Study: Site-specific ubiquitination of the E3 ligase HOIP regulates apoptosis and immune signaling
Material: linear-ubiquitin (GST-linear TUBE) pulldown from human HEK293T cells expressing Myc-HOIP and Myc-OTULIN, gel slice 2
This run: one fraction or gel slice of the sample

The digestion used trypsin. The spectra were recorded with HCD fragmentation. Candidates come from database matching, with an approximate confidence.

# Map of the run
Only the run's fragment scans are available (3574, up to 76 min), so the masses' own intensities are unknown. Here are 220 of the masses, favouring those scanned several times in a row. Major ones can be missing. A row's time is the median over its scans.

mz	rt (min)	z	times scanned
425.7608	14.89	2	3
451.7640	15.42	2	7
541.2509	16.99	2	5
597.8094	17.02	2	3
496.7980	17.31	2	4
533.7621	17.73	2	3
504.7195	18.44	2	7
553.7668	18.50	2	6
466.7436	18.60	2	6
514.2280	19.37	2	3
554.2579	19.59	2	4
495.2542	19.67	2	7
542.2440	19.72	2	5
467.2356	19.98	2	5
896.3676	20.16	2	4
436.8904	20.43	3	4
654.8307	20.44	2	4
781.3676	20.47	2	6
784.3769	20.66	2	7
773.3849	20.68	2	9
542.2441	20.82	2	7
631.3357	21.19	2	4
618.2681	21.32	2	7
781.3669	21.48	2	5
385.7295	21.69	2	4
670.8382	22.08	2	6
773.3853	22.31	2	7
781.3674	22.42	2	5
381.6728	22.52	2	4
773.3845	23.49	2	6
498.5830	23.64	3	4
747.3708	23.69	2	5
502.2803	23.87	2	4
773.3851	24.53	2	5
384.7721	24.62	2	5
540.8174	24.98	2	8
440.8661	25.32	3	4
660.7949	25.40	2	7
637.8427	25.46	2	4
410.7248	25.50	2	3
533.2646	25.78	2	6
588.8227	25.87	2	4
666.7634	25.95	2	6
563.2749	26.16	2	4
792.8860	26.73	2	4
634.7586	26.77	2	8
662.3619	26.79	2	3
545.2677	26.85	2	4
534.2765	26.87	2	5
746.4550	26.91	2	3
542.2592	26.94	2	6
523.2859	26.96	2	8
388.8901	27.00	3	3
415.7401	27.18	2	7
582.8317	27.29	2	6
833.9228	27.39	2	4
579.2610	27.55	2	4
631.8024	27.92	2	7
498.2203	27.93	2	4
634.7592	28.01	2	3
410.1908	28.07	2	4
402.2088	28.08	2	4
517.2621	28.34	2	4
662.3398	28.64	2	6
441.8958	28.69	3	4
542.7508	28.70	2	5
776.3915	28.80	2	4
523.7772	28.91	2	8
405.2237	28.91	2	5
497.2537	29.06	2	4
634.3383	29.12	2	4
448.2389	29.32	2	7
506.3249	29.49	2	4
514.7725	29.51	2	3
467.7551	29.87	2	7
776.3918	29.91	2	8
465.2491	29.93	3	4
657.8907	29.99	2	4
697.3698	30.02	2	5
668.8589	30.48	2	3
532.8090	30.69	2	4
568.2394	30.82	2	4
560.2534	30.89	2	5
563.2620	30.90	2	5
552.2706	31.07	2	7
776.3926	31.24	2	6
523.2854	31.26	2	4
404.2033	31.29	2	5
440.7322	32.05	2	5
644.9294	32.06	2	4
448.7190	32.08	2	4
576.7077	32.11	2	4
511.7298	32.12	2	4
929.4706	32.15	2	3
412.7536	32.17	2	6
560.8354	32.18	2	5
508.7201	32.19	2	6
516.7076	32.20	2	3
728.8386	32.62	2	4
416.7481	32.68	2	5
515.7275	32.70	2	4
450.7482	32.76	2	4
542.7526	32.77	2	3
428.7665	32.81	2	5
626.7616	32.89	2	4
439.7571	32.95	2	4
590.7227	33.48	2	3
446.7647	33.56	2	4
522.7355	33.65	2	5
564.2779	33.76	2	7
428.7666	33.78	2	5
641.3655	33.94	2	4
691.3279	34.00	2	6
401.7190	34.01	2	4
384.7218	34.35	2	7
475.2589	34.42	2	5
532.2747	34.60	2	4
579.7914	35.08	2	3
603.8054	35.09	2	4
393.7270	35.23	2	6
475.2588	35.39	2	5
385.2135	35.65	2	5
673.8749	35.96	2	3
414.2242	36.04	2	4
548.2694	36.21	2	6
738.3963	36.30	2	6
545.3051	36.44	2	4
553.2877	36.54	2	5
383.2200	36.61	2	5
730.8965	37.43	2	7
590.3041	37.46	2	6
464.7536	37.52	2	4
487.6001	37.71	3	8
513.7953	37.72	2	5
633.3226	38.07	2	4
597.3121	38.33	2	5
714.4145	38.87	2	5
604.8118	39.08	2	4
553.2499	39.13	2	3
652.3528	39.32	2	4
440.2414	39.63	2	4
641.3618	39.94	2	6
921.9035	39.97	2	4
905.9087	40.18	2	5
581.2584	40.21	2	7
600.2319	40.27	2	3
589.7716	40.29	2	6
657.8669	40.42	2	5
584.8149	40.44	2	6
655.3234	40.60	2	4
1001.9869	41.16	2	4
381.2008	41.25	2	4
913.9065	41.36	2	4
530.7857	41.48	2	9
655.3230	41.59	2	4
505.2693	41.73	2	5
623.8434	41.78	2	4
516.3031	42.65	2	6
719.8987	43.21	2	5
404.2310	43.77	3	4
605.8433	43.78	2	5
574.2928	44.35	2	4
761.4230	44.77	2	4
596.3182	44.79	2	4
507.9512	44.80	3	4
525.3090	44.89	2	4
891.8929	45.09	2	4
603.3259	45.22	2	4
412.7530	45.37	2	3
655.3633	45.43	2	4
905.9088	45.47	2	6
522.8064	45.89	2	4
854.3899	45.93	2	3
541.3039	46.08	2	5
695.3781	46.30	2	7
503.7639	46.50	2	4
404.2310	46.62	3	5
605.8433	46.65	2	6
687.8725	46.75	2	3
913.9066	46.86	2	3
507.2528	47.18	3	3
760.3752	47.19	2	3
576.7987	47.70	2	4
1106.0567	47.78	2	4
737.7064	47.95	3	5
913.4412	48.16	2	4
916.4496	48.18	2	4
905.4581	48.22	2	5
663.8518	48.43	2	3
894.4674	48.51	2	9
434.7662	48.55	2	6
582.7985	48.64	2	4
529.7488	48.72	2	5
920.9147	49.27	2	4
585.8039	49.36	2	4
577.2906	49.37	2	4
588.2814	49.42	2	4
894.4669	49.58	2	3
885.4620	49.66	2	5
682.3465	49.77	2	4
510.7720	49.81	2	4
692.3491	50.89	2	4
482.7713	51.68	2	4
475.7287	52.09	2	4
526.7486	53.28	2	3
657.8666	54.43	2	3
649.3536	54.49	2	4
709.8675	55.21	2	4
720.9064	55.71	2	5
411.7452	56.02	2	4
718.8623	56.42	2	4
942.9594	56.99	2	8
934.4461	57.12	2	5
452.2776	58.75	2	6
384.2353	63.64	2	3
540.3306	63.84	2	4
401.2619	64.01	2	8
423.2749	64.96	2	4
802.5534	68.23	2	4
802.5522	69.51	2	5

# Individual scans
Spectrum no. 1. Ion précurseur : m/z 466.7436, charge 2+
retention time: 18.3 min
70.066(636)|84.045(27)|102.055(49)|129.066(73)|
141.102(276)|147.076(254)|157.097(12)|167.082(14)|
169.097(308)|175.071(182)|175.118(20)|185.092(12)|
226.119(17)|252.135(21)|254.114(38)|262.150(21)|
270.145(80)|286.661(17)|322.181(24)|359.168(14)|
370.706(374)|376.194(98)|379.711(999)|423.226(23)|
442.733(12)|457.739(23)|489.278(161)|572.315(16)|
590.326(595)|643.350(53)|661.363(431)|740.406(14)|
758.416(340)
Candidate peptides:
- SSPATADKR: very high
From: Protein Shroom3 (SHROOM3, Q8TF72)
Fragment annotation: y1 (175.118), y4 (489.278), y5 (590.326), y6 (661.363), y7 (758.416), y7++ (379.711), y8++ (423.226), b2 (175.071), y5-H2O (572.315), y5-H2O++ (286.661), y6-H2O (643.350), y6-H2O++ (322.181), y7-H2O (740.406), y7-H2O++ (370.706), b3-H2O (254.114), a2 (147.076), precursor-H2O++ (457.739), internal-PA-CO (141.102), internal-SP-CO (157.097), internal-SP-H2O (167.082), internal-PA (169.097), internal-SP (185.092), internal-PAT-H2O (252.135), internal-PAT (270.145), Imm-P (70.066)

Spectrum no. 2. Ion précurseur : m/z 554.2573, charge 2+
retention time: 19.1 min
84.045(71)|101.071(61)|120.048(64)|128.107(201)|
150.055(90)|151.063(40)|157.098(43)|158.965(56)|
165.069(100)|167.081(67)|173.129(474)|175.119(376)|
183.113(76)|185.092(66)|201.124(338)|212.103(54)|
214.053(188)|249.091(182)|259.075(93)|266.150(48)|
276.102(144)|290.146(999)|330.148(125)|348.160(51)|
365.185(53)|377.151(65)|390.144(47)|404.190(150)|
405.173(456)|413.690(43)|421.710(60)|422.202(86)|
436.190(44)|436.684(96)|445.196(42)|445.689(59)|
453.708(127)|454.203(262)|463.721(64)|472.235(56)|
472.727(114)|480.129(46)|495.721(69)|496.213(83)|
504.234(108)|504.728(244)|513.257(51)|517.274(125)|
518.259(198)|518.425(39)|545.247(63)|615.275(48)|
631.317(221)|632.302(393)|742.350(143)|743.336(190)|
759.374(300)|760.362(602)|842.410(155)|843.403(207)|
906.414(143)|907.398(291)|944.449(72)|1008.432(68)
Candidate peptides:
- VTM(+15.99)QNLN(+0.98)DR: high
- VTM(+15.99)QN(+0.98)LNDR: very low
From: Keratin, type I cytoskeletal 16 (KRT16, P08779) (or a close relative), a common contaminant
Fragment annotation for the first candidate: y1 (175.119), y2 (290.146), y3 (405.173), y4 (518.259), y5 (632.302), y6 (760.362), y7 (907.398), y7++ (454.203), y8++ (504.728), b2 (201.124), b3 (348.160), y5-NH3 (615.275), y6-H2O (742.350), y6-NH3 (743.336), y7-CH4SO (843.403), y7-CH4SO++ (422.202), y7-H2O++ (445.196), y7-NH3++ (445.689), y8-CH4SO (944.449), y8-CH4SO++ (472.727), y8-H2O++ (495.721), y8-NH3++ (496.213), b2-H2O (183.113), b3-H2O (330.148), a2 (173.129), internal-TM(+15.99) (249.091), internal-M(+15.99)Q (276.102), internal-TM(+15.99)Q (377.151), internal-M(+15.99)QN (390.144), Imm-Q-NH3 (84.045), Imm-Q (101.071)

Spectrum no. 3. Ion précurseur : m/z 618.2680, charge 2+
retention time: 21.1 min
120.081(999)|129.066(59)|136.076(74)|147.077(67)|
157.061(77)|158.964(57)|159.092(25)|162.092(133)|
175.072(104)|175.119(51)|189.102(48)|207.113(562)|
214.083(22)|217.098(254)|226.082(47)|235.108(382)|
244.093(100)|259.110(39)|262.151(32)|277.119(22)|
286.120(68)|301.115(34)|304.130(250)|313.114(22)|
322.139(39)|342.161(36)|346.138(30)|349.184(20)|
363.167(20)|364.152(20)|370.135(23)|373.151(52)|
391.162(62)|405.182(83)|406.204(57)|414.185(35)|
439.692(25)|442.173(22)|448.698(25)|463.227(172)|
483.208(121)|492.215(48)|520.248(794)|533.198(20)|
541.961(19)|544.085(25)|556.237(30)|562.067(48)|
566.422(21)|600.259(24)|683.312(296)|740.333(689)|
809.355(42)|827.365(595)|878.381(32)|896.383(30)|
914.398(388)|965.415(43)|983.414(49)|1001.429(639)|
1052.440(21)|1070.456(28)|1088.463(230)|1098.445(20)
Candidate peptides:
- FSSSSGYGGGSSR: very high
From: Keratin, type I cytoskeletal 9 (KRT9, P35527) (or a close relative), a common contaminant
Fragment annotation: y1 (175.119), y2 (262.151), y3 (349.184), y4 (406.204), y5 (463.227), y6 (520.248), y7 (683.312), y7++ (342.161), y8 (740.333), y9 (827.365), y9++ (414.185), y10 (914.398), y11 (1001.429), y12 (1088.463), b2 (235.108), b3 (322.139), y9-H2O (809.355), y9-H2O++ (405.182), y10-H2O (896.383), y10-H2O++ (448.698), y11-H2O (983.414), y11-H2O++ (492.215), y12-H2O (1070.456), b2-H2O (217.098), b3-H2O (304.130), b4-H2O (391.162), a2 (207.113), internal-SS-CO (147.077), internal-SS-H2O (157.061), internal-SS (175.072), Imm-F (120.081), Imm-Y (136.076)

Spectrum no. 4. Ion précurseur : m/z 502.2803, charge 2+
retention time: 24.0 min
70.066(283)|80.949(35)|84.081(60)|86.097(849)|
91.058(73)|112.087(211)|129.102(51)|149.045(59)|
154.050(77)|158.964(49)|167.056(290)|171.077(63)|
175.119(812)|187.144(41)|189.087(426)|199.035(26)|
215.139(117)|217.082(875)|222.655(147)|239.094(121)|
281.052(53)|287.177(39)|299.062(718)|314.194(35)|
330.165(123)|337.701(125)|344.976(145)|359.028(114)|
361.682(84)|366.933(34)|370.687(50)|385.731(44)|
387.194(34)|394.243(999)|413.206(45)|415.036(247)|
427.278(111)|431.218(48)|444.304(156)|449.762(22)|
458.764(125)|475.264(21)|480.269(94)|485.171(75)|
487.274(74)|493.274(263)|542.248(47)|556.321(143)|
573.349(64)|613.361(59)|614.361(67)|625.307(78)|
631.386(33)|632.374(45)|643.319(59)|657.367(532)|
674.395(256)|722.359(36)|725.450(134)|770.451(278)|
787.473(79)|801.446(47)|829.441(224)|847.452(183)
Candidate peptides:
- SEITELRR: very high
From: Keratin, type I cytoskeletal 10 (KRT10, P13645) (or a close relative), a common contaminant
Fragment annotation: y1 (175.119), y3 (444.304), y4 (573.349), y4++ (287.177), y5 (674.395), y5++ (337.701), y6 (787.473), y6++ (394.243), y7++ (458.764), b2 (217.082), b3 (330.165), b4 (431.218), b7 (829.441), y2-NH3 (314.194), y3-NH3 (427.278), y4-NH3 (556.321), y5-NH3 (657.367), y6-NH3 (770.451), y6-NH3++ (385.731), y7-H2O++ (449.762), b4-H2O (413.206), b5-H2O (542.248), a2 (189.087), a7 (801.446), precursor-H2O++ (493.274), internal-IT-CO (187.144), internal-IT (215.139), Imm-L/I (86.097), Imm-R-NH3 (112.087)

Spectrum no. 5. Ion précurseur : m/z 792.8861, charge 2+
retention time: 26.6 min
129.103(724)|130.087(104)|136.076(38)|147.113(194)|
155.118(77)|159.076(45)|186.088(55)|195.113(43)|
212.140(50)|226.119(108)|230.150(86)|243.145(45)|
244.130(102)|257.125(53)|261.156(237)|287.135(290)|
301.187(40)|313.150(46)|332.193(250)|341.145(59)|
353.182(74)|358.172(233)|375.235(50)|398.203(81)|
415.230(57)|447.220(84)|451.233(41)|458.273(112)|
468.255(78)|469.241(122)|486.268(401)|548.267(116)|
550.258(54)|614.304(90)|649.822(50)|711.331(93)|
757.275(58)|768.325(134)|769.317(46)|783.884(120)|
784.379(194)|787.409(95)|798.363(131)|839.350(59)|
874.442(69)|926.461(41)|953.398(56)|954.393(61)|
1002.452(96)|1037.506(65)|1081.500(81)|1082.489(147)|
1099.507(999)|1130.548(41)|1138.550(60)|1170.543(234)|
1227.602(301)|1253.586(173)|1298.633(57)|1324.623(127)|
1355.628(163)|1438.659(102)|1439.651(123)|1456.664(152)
Candidate peptides:
- KTGQAPGFSYTDANK: very high
From: Cytochrome c (CYCS, P62894, Bos taurus), a common contaminant
Fragment annotation: y1 (147.113), y2 (261.156), y3 (332.193), y4 (447.220), y5 (548.267), y6 (711.331), y7 (798.363), y9 (1002.452), y10 (1099.507), y10++ (550.258), y11 (1170.543), y13 (1355.628), y14 (1456.664), b2 (230.150), b4 (415.230), b5 (486.268), b8 (787.409), b9 (874.442), b10 (1037.506), b11 (1138.550), b12 (1253.586), b13 (1324.623), b14 (1438.659), y1-H2O (129.103), y1-NH3 (130.087), y2-H2O (243.145), y2-NH3 (244.130), y10-H2O (1081.500), y10-NH3 (1082.489), y14-NH3 (1439.651), b2-H2O (212.140), b4-NH3 (398.203), b5-H2O (468.255), b5-NH3 (469.241), a5 (458.273), precursor-H2O++ (783.884), precursor-NH3++ (784.379), internal-TG (159.076), internal-GQ (186.088), internal-APG (226.119), internal-GQA (257.125), internal-TGQ (287.135), internal-TGQA (358.172), Imm-Y (136.076)

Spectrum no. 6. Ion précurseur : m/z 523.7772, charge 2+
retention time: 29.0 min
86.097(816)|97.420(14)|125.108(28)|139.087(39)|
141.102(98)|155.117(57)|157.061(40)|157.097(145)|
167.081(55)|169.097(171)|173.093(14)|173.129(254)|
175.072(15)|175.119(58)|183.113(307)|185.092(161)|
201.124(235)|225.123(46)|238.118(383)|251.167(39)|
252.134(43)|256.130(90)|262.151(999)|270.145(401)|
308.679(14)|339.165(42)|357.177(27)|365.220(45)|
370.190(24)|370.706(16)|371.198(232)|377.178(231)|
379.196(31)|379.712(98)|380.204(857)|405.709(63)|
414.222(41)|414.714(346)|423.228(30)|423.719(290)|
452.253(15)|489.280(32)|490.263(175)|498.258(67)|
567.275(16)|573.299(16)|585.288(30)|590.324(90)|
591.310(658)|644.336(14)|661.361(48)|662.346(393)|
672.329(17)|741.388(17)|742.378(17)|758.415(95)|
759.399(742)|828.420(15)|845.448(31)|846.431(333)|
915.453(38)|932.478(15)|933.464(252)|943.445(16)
Candidate peptides:
- LSSPATLN(+0.98)SR: very high
From: Trypsin (P00761, Sus scrofa), a common contaminant
Fragment annotation: y1 (175.119), y2 (262.151), y3 (377.178), y4 (490.263), y5 (591.310), y6 (662.346), y7 (759.399), y7++ (380.204), y8 (846.431), y8++ (423.719), y9 (933.464), b2 (201.124), y5-H2O (573.299), y6-H2O (644.336), y7-H2O (741.388), y7-NH3 (742.378), y7-H2O++ (371.198), y8-H2O (828.420), y8-H2O++ (414.714), y9-H2O (915.453), b2-H2O (183.113), b3-H2O (270.145), a2 (173.129), internal-PA-CO (141.102), internal-SS-H2O (157.061), internal-SP-CO (157.097), internal-SP-H2O (167.081), internal-PA (169.097), internal-AT (173.093), internal-SS (175.072), internal-SP (185.092), internal-SPA-H2O (238.118), internal-SPA (256.130), internal-SPAT (357.177), internal-PATLN(+0.98) (498.258), internal-PATLN(+0.98)S (585.288), Imm-L/I (86.097)

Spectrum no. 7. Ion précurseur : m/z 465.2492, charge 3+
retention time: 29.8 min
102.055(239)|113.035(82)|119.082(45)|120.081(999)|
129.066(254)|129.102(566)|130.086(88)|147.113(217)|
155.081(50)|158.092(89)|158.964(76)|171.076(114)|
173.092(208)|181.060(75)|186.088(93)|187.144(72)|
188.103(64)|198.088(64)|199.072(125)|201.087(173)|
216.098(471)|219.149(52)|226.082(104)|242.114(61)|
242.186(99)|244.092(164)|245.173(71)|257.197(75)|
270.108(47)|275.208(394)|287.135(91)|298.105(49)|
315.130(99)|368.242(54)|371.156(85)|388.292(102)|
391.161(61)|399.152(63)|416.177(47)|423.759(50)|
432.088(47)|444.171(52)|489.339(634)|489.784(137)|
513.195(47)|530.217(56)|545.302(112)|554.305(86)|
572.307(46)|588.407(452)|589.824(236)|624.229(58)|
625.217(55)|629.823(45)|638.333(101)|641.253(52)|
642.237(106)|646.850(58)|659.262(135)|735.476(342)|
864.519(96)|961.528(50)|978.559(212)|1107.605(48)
Candidate peptides:
- TNAENEFVTIKK: very high
From: Keratin, type II cytoskeletal 1 (KRT1, P04264) (or a close relative), a common contaminant
Fragment annotation: y1 (147.113), y2 (275.208), y3 (388.292), y4 (489.339), y4++ (245.173), y5 (588.407), y6 (735.476), y6++ (368.242), y7 (864.519), y8 (978.559), y8++ (489.784), y9 (1107.605), y9++ (554.305), y10++ (589.824), y11++ (646.850), b2 (216.098), b3 (287.135), b4 (416.177), b5 (530.217), b6 (659.262), y1-H2O (129.102), y1-NH3 (130.086), y2-H2O (257.197), y7-H2O++ (423.759), y8-NH3 (961.528), y9-H2O++ (545.302), y11-NH3++ (638.333), b2-H2O (198.088), b2-NH3 (199.072), b3-NH3 (270.108), b4-NH3 (399.152), b5-NH3 (513.195), b6-H2O (641.253), b6-NH3 (642.237), a2 (188.103), internal-NA-CO (158.092), internal-AE-CO (173.092), internal-NA (186.088), internal-AE (201.087), internal-EN-H2O (226.082), internal-IK (242.186), internal-EN (244.092), internal-NAE (315.130), internal-NEF (391.161), internal-AENE (444.171), Imm-E (102.055), Imm-F (120.081)

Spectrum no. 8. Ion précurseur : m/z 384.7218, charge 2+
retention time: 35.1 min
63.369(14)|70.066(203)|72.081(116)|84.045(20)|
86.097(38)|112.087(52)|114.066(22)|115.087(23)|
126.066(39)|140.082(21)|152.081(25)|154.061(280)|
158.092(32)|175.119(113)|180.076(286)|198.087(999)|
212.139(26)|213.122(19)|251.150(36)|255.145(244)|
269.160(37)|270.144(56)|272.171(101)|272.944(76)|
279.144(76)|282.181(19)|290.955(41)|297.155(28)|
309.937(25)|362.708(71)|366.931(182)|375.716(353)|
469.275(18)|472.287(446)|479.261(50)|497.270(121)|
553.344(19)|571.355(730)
Candidate peptides:
- APQSIPR: low
- PQATVPR: very low
From: Autophagy-related protein 9A (ATG9A, Q7Z3C6), if the peptide is right
Fragment annotation for the first candidate: y1 (175.119), y2 (272.171), y4 (472.287), b3 (297.155), b5 (497.270), y1-NH3 (158.092), y2-NH3 (255.145), b3-H2O (279.144), b5-H2O (479.261), a3 (269.160), a5 (469.275), precursor-H2O++ (375.716), Imm-P (70.066), Imm-Q-NH3 (84.045), Imm-L/I (86.097), Imm-R-NH3 (112.087)

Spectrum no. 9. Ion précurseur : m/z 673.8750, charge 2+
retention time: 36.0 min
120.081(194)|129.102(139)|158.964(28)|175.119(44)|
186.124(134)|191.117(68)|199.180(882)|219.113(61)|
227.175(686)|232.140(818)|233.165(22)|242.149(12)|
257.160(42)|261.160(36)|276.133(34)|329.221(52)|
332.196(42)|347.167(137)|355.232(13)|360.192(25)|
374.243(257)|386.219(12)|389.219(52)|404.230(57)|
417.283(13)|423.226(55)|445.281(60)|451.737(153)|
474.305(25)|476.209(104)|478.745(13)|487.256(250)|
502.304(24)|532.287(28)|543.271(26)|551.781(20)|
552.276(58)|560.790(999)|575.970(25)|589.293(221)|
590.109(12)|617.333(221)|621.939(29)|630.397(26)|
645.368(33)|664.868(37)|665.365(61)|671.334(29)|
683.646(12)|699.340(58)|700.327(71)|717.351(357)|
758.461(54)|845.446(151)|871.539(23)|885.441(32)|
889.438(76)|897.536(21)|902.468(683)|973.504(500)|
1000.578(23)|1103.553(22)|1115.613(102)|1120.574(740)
Candidate peptides:
- LIFAGKQLEDGR: very high
From: Polyubiquitin-C (UBC, P0CG48) (or a close relative)
Fragment annotation: y1 (175.119), y2 (232.140), y3 (347.167), y4 (476.209), y5 (589.293), y6 (717.351), y7 (845.446), y7++ (423.226), y8 (902.468), y8++ (451.737), y9 (973.504), y9++ (487.256), y10 (1120.574), y10++ (560.790), y11++ (617.333), b2 (227.175), b3 (374.243), b4 (445.281), b5 (502.304), b6 (630.397), b7 (758.461), b8 (871.539), b9 (1000.578), b10 (1115.613), y6-H2O (699.340), y6-NH3 (700.327), y8-NH3 (885.441), y9-NH3++ (478.745), y10-NH3 (1103.553), y10-H2O++ (551.781), y10-NH3++ (552.276), a2 (199.180), a4 (417.283), a5 (474.305), precursor-H2O++ (664.868), precursor-NH3++ (665.365), internal-GK (186.124), internal-FA-CO (191.117), internal-FA (219.113), internal-IF-CO (233.165), internal-QL (242.149), internal-KQ (257.160), internal-IF (261.160), internal-FAG (276.133), internal-IFA (332.196), internal-IFAG (389.219), internal-FAGK (404.230), Imm-F (120.081)

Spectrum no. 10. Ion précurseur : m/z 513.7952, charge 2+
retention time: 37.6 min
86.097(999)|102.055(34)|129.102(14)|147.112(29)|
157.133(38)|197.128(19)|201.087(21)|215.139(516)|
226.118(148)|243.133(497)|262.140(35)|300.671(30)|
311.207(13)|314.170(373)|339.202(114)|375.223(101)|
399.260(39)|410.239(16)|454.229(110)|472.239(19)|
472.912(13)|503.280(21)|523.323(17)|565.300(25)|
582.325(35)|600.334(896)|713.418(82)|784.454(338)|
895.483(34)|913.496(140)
Candidate peptides:
- IEAIPQIDK: very high
From: Glutathione S-transferase class-mu 26 kDa isozyme (P08515, Schistosoma japonicum)
Fragment annotation: y1 (147.112), y2 (262.140), y3 (375.223), y4 (503.280), y5 (600.334), y5++ (300.671), y6 (713.418), y7 (784.454), y8 (913.496), b2 (243.133), b3 (314.170), y1-H2O (129.102), y5-H2O (582.325), y8-H2O (895.483), a2 (215.139), internal-EA (201.087), internal-PQ (226.118), internal-IPQ (339.202), internal-AIPQ (410.239), internal-PQID (454.229), Imm-L/I (86.097), Imm-E (102.055)

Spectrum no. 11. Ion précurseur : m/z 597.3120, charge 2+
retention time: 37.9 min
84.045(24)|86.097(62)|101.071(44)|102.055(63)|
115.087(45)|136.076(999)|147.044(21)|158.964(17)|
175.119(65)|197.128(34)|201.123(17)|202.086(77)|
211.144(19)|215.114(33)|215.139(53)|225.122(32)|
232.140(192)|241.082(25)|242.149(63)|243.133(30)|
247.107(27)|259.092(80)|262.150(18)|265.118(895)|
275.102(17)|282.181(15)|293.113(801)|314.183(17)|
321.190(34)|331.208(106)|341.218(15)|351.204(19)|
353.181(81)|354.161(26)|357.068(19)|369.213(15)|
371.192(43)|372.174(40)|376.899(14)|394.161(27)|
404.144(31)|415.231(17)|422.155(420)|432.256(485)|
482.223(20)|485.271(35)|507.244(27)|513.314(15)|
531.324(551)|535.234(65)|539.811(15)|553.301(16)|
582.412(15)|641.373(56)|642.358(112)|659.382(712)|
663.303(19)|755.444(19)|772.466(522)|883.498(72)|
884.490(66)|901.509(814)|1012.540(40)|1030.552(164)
Candidate peptides:
- YEELQVTVGR: very high
From: Keratin, type II cytoskeletal 2 epidermal (KRT2, P35908) (or a close relative), a common contaminant
Fragment annotation: y1 (175.119), y2 (232.140), y3 (331.208), y4 (432.256), y5 (531.324), y6 (659.382), y7 (772.466), y8 (901.509), y9 (1030.552), b2 (293.113), b3 (422.155), b4 (535.234), b5 (663.303), y2-NH3 (215.114), y3-NH3 (314.183), y4-NH3 (415.231), y5-H2O (513.314), y6-H2O (641.373), y6-NH3 (642.358), y6-H2O++ (321.190), y7-NH3 (755.444), y8-H2O (883.498), y8-NH3 (884.490), y9-H2O (1012.540), b2-H2O (275.102), b3-H2O (404.144), a2 (265.118), a3 (394.161), a4 (507.244), internal-VT (201.123), internal-EL-CO (215.139), internal-EL-H2O (225.122), internal-EE-H2O (241.082), internal-LQ (242.149), internal-EL (243.133), internal-EE (259.092), internal-LQV (341.218), internal-ELQ-H2O (353.181), internal-ELQ (371.192), internal-EEL (372.174), Imm-E-H2O (84.045), Imm-L/I (86.097), Imm-Q (101.071), Imm-E (102.055), Imm-Y (136.076)

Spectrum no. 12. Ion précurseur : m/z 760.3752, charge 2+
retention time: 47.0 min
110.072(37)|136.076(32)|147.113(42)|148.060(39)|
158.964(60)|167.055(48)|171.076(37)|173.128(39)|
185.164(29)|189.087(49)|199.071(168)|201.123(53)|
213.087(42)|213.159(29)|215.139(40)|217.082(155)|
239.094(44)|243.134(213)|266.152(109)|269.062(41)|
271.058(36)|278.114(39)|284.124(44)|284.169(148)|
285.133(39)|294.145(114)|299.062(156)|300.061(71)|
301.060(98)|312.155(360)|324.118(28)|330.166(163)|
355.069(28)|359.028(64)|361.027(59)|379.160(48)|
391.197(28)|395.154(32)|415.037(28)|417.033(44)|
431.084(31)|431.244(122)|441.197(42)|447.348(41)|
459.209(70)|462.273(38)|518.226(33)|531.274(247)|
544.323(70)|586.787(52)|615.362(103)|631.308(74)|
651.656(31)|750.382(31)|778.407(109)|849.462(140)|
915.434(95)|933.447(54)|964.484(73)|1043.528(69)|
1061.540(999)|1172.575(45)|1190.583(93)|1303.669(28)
Candidate peptides:
- ESLEPDAYALFHK: very high
From: E3 ubiquitin-protein ligase RNF31 (RNF31, Q96EP0)
Fragment annotation: y1 (147.113), y2 (284.169), y3 (431.244), y4 (544.323), y5 (615.362), y7 (849.462), y8 (964.484), y9 (1061.540), y9++ (531.274), y10 (1190.583), y11 (1303.669), b2 (217.082), b3 (330.166), b4 (459.209), y9-H2O (1043.528), y10-H2O (1172.575), y10-H2O++ (586.787), b2-H2O (199.071), b3-H2O (312.155), b4-H2O (441.197), a2 (189.087), internal-SL-CO (173.128), internal-SL (201.123), internal-PD (213.087), internal-LE-CO (215.139), internal-LE (243.134), internal-PDA (284.124), internal-FH (285.133), internal-PDAYA (518.226), internal-PDAYAL (631.308), Imm-H (110.072), Imm-Y (136.076)

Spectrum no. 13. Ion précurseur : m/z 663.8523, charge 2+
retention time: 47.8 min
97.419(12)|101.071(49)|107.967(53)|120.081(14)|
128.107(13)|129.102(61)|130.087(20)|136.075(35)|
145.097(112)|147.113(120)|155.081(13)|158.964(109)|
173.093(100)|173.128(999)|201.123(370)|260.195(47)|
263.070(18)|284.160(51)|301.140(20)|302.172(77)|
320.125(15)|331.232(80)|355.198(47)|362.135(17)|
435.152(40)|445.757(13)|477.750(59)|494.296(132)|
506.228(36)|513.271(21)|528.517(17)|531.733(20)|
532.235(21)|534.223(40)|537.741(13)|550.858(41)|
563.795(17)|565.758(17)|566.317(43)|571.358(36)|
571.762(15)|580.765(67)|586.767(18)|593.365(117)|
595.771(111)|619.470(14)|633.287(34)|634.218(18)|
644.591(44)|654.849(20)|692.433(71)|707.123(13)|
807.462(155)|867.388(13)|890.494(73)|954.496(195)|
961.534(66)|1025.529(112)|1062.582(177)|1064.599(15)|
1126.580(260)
Candidate peptides:
- TVTAM(+15.99)DVVYALK: very high
From: Histone H4 (H4C1, P62805)
Fragment annotation: y1 (147.113), y2 (260.195), y3 (331.232), y4 (494.296), y5 (593.365), y6 (692.433), y7 (807.462), y8 (954.496), y8++ (477.750), y9 (1025.529), y9++ (513.271), y10 (1126.580), y10++ (563.795), b2 (201.123), b3 (302.172), y1-H2O (129.102), y1-NH3 (130.087), y8-CH4SO (890.494), y9-CH4SO (961.534), y10-CH4SO (1062.582), b3-H2O (284.160), b4-H2O (355.198), a2 (173.128), precursor-H2O++ (654.849), internal-TA-CO (145.097), internal-TA-H2O (155.081), internal-TA (173.093), internal-M(+15.99)D (263.070), internal-TAM(+15.99) (320.125), internal-M(+15.99)DV (362.135), internal-TAM(+15.99)D (435.152), Imm-Y (136.075)

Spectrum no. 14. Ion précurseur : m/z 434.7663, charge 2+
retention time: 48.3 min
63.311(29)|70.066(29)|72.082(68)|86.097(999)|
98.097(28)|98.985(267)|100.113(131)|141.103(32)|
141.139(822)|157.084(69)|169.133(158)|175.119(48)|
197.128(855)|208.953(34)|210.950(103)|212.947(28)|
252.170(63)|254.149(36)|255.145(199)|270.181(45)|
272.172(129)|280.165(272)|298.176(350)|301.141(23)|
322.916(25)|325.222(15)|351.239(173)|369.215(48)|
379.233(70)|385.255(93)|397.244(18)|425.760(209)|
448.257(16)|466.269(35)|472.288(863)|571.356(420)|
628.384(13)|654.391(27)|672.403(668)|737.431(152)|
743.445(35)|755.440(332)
Candidate peptides:
- LSPVISPR: high
- LSPVSIPR: very low
From: Isoform 5 of 3',5'-cyclic-AMP phosphodiesterase 4D (PDE4D, Q08499-6) (or a close relative)
Fragment annotation for the first candidate: y1 (175.119), y2 (272.172), y4 (472.288), y5 (571.356), y7 (755.440), b3 (298.176), b4 (397.244), y2-NH3 (255.145), y7-H2O (737.431), y7-H2O++ (369.215), b3-H2O (280.165), b4-H2O (379.233), a3 (270.181), precursor-H2O++ (425.760), internal-PV-CO (169.133), internal-PV (197.128), Imm-P (70.066), Imm-V (72.082), Imm-L/I (86.097)

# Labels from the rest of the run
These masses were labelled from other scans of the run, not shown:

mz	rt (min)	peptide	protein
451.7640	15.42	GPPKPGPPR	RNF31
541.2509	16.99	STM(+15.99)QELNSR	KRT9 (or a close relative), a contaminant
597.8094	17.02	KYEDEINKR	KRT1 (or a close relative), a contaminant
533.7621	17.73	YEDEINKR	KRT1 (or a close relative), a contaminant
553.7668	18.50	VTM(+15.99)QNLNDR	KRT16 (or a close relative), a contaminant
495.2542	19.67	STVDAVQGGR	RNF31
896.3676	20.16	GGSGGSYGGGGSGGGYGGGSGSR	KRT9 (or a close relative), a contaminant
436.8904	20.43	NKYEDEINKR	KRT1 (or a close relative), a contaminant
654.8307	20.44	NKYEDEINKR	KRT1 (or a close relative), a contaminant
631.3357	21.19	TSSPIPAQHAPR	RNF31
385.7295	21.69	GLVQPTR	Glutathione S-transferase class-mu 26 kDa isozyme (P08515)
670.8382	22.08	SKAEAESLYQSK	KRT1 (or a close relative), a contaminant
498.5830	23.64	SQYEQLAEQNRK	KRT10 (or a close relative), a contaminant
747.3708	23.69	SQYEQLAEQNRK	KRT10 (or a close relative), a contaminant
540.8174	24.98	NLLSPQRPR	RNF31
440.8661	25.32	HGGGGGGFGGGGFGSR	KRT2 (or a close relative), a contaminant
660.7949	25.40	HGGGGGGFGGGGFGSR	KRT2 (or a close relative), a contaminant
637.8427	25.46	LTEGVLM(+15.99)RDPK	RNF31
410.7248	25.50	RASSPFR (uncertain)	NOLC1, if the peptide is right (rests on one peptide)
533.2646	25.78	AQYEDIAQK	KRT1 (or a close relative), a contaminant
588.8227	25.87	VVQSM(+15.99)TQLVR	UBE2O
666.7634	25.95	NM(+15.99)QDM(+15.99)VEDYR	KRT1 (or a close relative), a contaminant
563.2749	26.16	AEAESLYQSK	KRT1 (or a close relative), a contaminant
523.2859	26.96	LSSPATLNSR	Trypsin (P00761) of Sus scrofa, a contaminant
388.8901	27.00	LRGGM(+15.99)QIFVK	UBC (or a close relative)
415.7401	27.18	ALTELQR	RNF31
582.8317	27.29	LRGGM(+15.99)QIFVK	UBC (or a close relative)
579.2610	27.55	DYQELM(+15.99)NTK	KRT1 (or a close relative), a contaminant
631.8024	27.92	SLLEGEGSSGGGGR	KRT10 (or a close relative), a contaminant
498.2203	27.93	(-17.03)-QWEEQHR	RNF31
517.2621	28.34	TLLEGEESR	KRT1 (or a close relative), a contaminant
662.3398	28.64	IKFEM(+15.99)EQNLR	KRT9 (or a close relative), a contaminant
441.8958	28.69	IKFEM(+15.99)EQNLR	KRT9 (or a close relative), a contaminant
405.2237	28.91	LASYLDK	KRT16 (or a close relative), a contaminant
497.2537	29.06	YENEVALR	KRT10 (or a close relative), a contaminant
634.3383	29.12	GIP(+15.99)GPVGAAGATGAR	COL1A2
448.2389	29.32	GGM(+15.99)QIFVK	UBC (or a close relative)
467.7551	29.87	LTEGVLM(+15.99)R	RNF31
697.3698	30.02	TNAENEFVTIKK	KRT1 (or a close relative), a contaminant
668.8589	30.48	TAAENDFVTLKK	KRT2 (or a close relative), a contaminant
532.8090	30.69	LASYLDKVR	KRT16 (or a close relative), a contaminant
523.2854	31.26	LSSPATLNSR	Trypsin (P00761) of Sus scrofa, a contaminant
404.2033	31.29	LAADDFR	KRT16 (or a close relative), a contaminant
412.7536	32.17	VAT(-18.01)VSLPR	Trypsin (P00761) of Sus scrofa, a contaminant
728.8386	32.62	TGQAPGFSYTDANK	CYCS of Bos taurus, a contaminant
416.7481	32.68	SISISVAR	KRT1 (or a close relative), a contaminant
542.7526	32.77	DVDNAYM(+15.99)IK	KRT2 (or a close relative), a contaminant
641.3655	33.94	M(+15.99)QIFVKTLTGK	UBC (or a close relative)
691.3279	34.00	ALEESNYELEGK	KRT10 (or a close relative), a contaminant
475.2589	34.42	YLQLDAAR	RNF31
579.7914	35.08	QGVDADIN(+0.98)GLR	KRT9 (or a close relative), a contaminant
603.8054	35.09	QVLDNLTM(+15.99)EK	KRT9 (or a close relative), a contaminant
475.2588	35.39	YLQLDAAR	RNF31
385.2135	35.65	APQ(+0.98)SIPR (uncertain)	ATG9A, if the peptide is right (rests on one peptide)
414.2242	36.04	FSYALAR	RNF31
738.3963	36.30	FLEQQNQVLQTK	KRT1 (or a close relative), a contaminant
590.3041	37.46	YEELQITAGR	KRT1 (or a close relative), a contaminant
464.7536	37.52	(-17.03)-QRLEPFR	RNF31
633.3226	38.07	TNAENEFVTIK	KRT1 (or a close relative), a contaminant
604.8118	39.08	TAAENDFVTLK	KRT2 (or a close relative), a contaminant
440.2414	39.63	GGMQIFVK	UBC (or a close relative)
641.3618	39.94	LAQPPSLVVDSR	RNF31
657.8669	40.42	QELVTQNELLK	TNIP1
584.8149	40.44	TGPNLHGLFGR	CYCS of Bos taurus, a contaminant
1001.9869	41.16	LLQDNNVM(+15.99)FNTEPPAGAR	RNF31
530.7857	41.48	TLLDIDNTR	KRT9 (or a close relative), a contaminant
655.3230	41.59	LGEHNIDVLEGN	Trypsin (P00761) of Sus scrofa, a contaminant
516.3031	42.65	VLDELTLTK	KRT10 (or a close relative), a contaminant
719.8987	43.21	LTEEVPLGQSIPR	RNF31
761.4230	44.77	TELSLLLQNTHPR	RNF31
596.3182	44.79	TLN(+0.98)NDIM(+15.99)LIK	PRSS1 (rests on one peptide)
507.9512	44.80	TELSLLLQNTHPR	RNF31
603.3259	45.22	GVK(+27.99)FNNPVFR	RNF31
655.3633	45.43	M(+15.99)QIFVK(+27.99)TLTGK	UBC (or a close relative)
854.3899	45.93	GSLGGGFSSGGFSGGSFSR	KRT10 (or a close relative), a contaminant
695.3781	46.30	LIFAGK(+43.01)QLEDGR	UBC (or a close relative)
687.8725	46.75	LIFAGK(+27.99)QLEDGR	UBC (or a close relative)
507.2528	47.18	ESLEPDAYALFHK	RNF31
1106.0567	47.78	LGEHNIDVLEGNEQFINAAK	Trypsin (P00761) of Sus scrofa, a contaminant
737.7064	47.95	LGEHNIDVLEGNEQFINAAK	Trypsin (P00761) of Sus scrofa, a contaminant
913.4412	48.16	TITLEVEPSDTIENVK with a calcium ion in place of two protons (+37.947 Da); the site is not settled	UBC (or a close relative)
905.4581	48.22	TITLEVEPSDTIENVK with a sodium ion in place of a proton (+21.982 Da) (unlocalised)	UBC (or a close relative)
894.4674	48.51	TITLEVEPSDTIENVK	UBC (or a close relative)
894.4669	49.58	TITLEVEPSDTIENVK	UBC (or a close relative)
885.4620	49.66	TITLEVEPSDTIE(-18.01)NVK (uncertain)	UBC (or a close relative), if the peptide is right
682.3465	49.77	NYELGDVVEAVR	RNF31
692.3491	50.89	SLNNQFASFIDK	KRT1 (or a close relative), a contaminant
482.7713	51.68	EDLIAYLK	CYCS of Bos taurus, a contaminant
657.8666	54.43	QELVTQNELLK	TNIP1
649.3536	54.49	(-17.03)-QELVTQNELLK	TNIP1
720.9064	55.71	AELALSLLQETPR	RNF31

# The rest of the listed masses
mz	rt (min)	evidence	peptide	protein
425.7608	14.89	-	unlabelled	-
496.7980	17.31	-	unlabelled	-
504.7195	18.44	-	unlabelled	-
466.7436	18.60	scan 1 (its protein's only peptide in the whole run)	SSPATADKR	SHROOM3 (rests on one peptide)
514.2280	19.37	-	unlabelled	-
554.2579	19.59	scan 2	VTM(+15.99)QNLN(+0.98)DR (site uncertain)	KRT16 (or a close relative), a contaminant
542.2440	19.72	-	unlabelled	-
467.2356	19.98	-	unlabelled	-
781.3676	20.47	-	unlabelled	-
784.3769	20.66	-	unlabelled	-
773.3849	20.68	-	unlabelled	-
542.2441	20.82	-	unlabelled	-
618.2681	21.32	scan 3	FSSSSGYGGGSSR	KRT9 (or a close relative), a contaminant
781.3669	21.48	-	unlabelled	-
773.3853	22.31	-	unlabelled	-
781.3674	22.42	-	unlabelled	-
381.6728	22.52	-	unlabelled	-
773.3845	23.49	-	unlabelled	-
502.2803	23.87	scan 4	SEITELRR	KRT10 (or a close relative), a contaminant
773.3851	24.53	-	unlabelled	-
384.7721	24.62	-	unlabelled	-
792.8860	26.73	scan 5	KTGQAPGFSYTDANK	CYCS of Bos taurus, a contaminant
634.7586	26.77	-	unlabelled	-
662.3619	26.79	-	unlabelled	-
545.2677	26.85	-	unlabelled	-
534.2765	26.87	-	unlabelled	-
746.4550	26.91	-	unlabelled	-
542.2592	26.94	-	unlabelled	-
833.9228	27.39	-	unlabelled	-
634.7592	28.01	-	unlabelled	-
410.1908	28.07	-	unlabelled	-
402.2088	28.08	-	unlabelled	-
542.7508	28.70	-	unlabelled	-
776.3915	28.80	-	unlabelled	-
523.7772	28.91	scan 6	LSSPATLN(+0.98)SR	Trypsin (P00761) of Sus scrofa, a contaminant
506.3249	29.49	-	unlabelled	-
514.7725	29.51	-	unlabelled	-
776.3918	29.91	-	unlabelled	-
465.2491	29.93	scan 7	TNAENEFVTIKK	KRT1 (or a close relative), a contaminant
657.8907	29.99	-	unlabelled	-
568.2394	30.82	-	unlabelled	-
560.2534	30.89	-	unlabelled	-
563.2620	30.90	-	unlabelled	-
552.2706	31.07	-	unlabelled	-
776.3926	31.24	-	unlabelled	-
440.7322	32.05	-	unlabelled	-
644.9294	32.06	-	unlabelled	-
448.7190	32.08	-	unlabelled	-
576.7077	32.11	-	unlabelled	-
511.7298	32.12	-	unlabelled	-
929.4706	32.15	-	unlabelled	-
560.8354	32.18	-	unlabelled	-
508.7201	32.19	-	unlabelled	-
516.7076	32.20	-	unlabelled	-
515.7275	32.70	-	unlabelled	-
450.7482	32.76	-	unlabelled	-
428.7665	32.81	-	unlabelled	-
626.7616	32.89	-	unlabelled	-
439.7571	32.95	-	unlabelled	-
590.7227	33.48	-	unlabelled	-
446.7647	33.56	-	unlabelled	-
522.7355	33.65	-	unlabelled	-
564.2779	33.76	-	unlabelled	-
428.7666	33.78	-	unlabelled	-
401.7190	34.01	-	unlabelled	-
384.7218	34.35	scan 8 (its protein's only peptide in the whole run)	APQSIPR (only a guess)	ATG9A, if the peptide is right (rests on one peptide)
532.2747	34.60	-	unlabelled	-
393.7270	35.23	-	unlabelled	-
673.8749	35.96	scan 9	LIFAGKQLEDGR	UBC (or a close relative)
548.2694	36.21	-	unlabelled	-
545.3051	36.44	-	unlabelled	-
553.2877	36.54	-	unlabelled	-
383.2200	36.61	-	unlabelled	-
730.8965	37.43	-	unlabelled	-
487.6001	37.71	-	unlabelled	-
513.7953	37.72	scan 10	IEAIPQIDK	Glutathione S-transferase class-mu 26 kDa isozyme (P08515)
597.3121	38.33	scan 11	YEELQVTVGR	KRT2 (or a close relative), a contaminant
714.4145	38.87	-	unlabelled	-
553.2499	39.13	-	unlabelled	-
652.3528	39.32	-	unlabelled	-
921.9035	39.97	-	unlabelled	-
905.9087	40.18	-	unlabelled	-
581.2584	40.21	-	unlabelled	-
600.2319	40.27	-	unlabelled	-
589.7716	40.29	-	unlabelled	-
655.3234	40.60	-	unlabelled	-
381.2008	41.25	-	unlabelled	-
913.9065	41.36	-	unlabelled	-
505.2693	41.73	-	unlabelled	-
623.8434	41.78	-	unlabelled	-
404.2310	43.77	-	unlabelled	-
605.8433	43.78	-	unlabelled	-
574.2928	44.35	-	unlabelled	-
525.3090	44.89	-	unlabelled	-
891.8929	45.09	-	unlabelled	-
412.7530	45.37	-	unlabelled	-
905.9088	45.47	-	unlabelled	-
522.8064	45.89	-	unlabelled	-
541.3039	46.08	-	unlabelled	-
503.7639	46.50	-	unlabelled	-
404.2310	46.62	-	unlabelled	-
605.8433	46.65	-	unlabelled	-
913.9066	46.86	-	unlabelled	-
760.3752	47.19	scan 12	ESLEPDAYALFHK	RNF31
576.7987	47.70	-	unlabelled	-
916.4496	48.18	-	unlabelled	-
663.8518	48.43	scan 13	TVTAM(+15.99)DVVYALK	H4C1
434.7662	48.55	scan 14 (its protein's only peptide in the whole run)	LSPVISPR	PDE4D (or a close relative) (rests on one peptide)
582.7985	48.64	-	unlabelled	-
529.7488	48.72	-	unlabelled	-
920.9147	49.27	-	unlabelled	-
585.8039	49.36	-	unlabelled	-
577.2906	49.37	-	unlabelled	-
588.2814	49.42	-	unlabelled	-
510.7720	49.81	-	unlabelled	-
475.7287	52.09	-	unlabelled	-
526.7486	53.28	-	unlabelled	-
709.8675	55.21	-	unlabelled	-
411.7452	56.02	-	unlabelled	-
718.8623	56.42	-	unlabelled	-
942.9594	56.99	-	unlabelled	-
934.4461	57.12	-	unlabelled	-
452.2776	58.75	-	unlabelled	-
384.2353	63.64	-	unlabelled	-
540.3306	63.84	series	likely an ethoxylated polymer, in a series with steps of C2H4O	-
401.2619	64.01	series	likely an ethoxylated polymer, in a series with steps of C2H4O	-
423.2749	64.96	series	likely an ethoxylated polymer, in a series with steps of C2H4O	-
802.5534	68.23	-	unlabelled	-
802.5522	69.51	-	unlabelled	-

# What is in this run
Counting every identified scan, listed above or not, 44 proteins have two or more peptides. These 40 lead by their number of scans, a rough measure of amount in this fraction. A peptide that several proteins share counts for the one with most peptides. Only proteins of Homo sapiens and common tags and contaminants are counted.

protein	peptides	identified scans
Trypsin (P00761, Sus scrofa), a common contaminant	13	325
Polyubiquitin-C (UBC, P0CG48) (or a close relative)	13	250
E3 ubiquitin-protein ligase RNF31 (RNF31, Q96EP0)	44	204
Keratin, type II cytoskeletal 1 (KRT1, P04264), a common contaminant	36	133
Keratin, type I cytoskeletal 10 (KRT10, P13645), a common contaminant	22	105
Keratin, type I cytoskeletal 9 (KRT9, P35527), a common contaminant	17	102
Keratin, type II cytoskeletal 2 epidermal (KRT2, P35908), a common contaminant	27	77
Cytochrome c (CYCS, P62894, Bos taurus), a common contaminant	8	40
TNFAIP3-interacting protein 1 (TNIP1, Q15025)	4	39
Keratin, type I cytoskeletal 16 (KRT16, P08779) (or a close relative), a common contaminant	9	33
Glutathione S-transferase class-mu 26 kDa isozyme (P08515, Schistosoma japonicum)	10	28
Keratin, type II cytoskeletal 5 (KRT5, P13647), a common contaminant	8	13
Protein scribble homolog (SCRIB, Q14160)	9	12
Heat shock protein HSP 90-beta (HSP90AB1, P08238) (or a close relative)	9	11
GTPase-activating protein and VPS9 domain-containing protein 1 (GAPVD1, Q14C86)	9	11
Heat shock 70 kDa protein 1A (HSPA1A, P0DMV8) (or a close relative)	9	11
Ubiquitin thioesterase otulin (OTULIN, Q96BN8)	8	10
(E3-independent) E2 ubiquitin-conjugating enzyme (UBE2O, Q9C0C9)	8	10
Nuclear pore complex protein Nup205 (NUP205, Q92621)	8	8
DNA (cytosine-5)-methyltransferase 1 (DNMT1, P26358)	6	8
Proteasome adapter and scaffold protein ECM29 (ECPAS, Q5VYK3)	7	7
von Willebrand factor A domain-containing protein 8 (VWA8, A3KMH1)	6	6
Kinesin-like protein KIF1A (KIF1A, Q12756)	6	6
STE20-like serine/threonine-protein kinase (SLK, Q9H2G2)	6	6
Keratin, type I cytoskeletal 14 (KRT14, P02533), a common contaminant	3	5
Alpha-enolase (ENO1, P06733)	3	5
DNA-directed RNA polymerase I subunit RPA1 (POLR1A, O95602)	4	4
Rho guanine nucleotide exchange factor 40 (ARHGEF40, Q8TER5)	4	4
Albumin (ALB, P02769, Bos taurus), a common contaminant	4	4
Actin, cytoplasmic 2 (ACTG1, P63261) (or a close relative)	3	4
TRPM8 channel-associated factor 1 (TCAF1, Q9Y4C2)	3	4
Histone H4 (H4C1, P62805)	2	4
Dermcidin (DCD, P81605), a common contaminant	2	4
Structural maintenance of chromosomes flexible hinge domain-containing protein 1 (SMCHD1, A6NHR9)	3	3
E3 ubiquitin-protein ligase UBR2 (UBR2, Q8IWV8)	3	3
Keratin, type II cytoskeletal 6B (KRT6B, P04259) (or a close relative), a common contaminant	2	3
5'-3' exoribonuclease 1 (XRN1, Q8IZH2)	2	3
Enolase 1 (ENO1, P00924, Saccharomyces cerevisiae), a common contaminant	2	3
Phosphoglycerate kinase 1 (PGK1, P00558)	2	2
Calmodulin-like protein 5 (CALML5, Q9NZT1), a common contaminant	2	2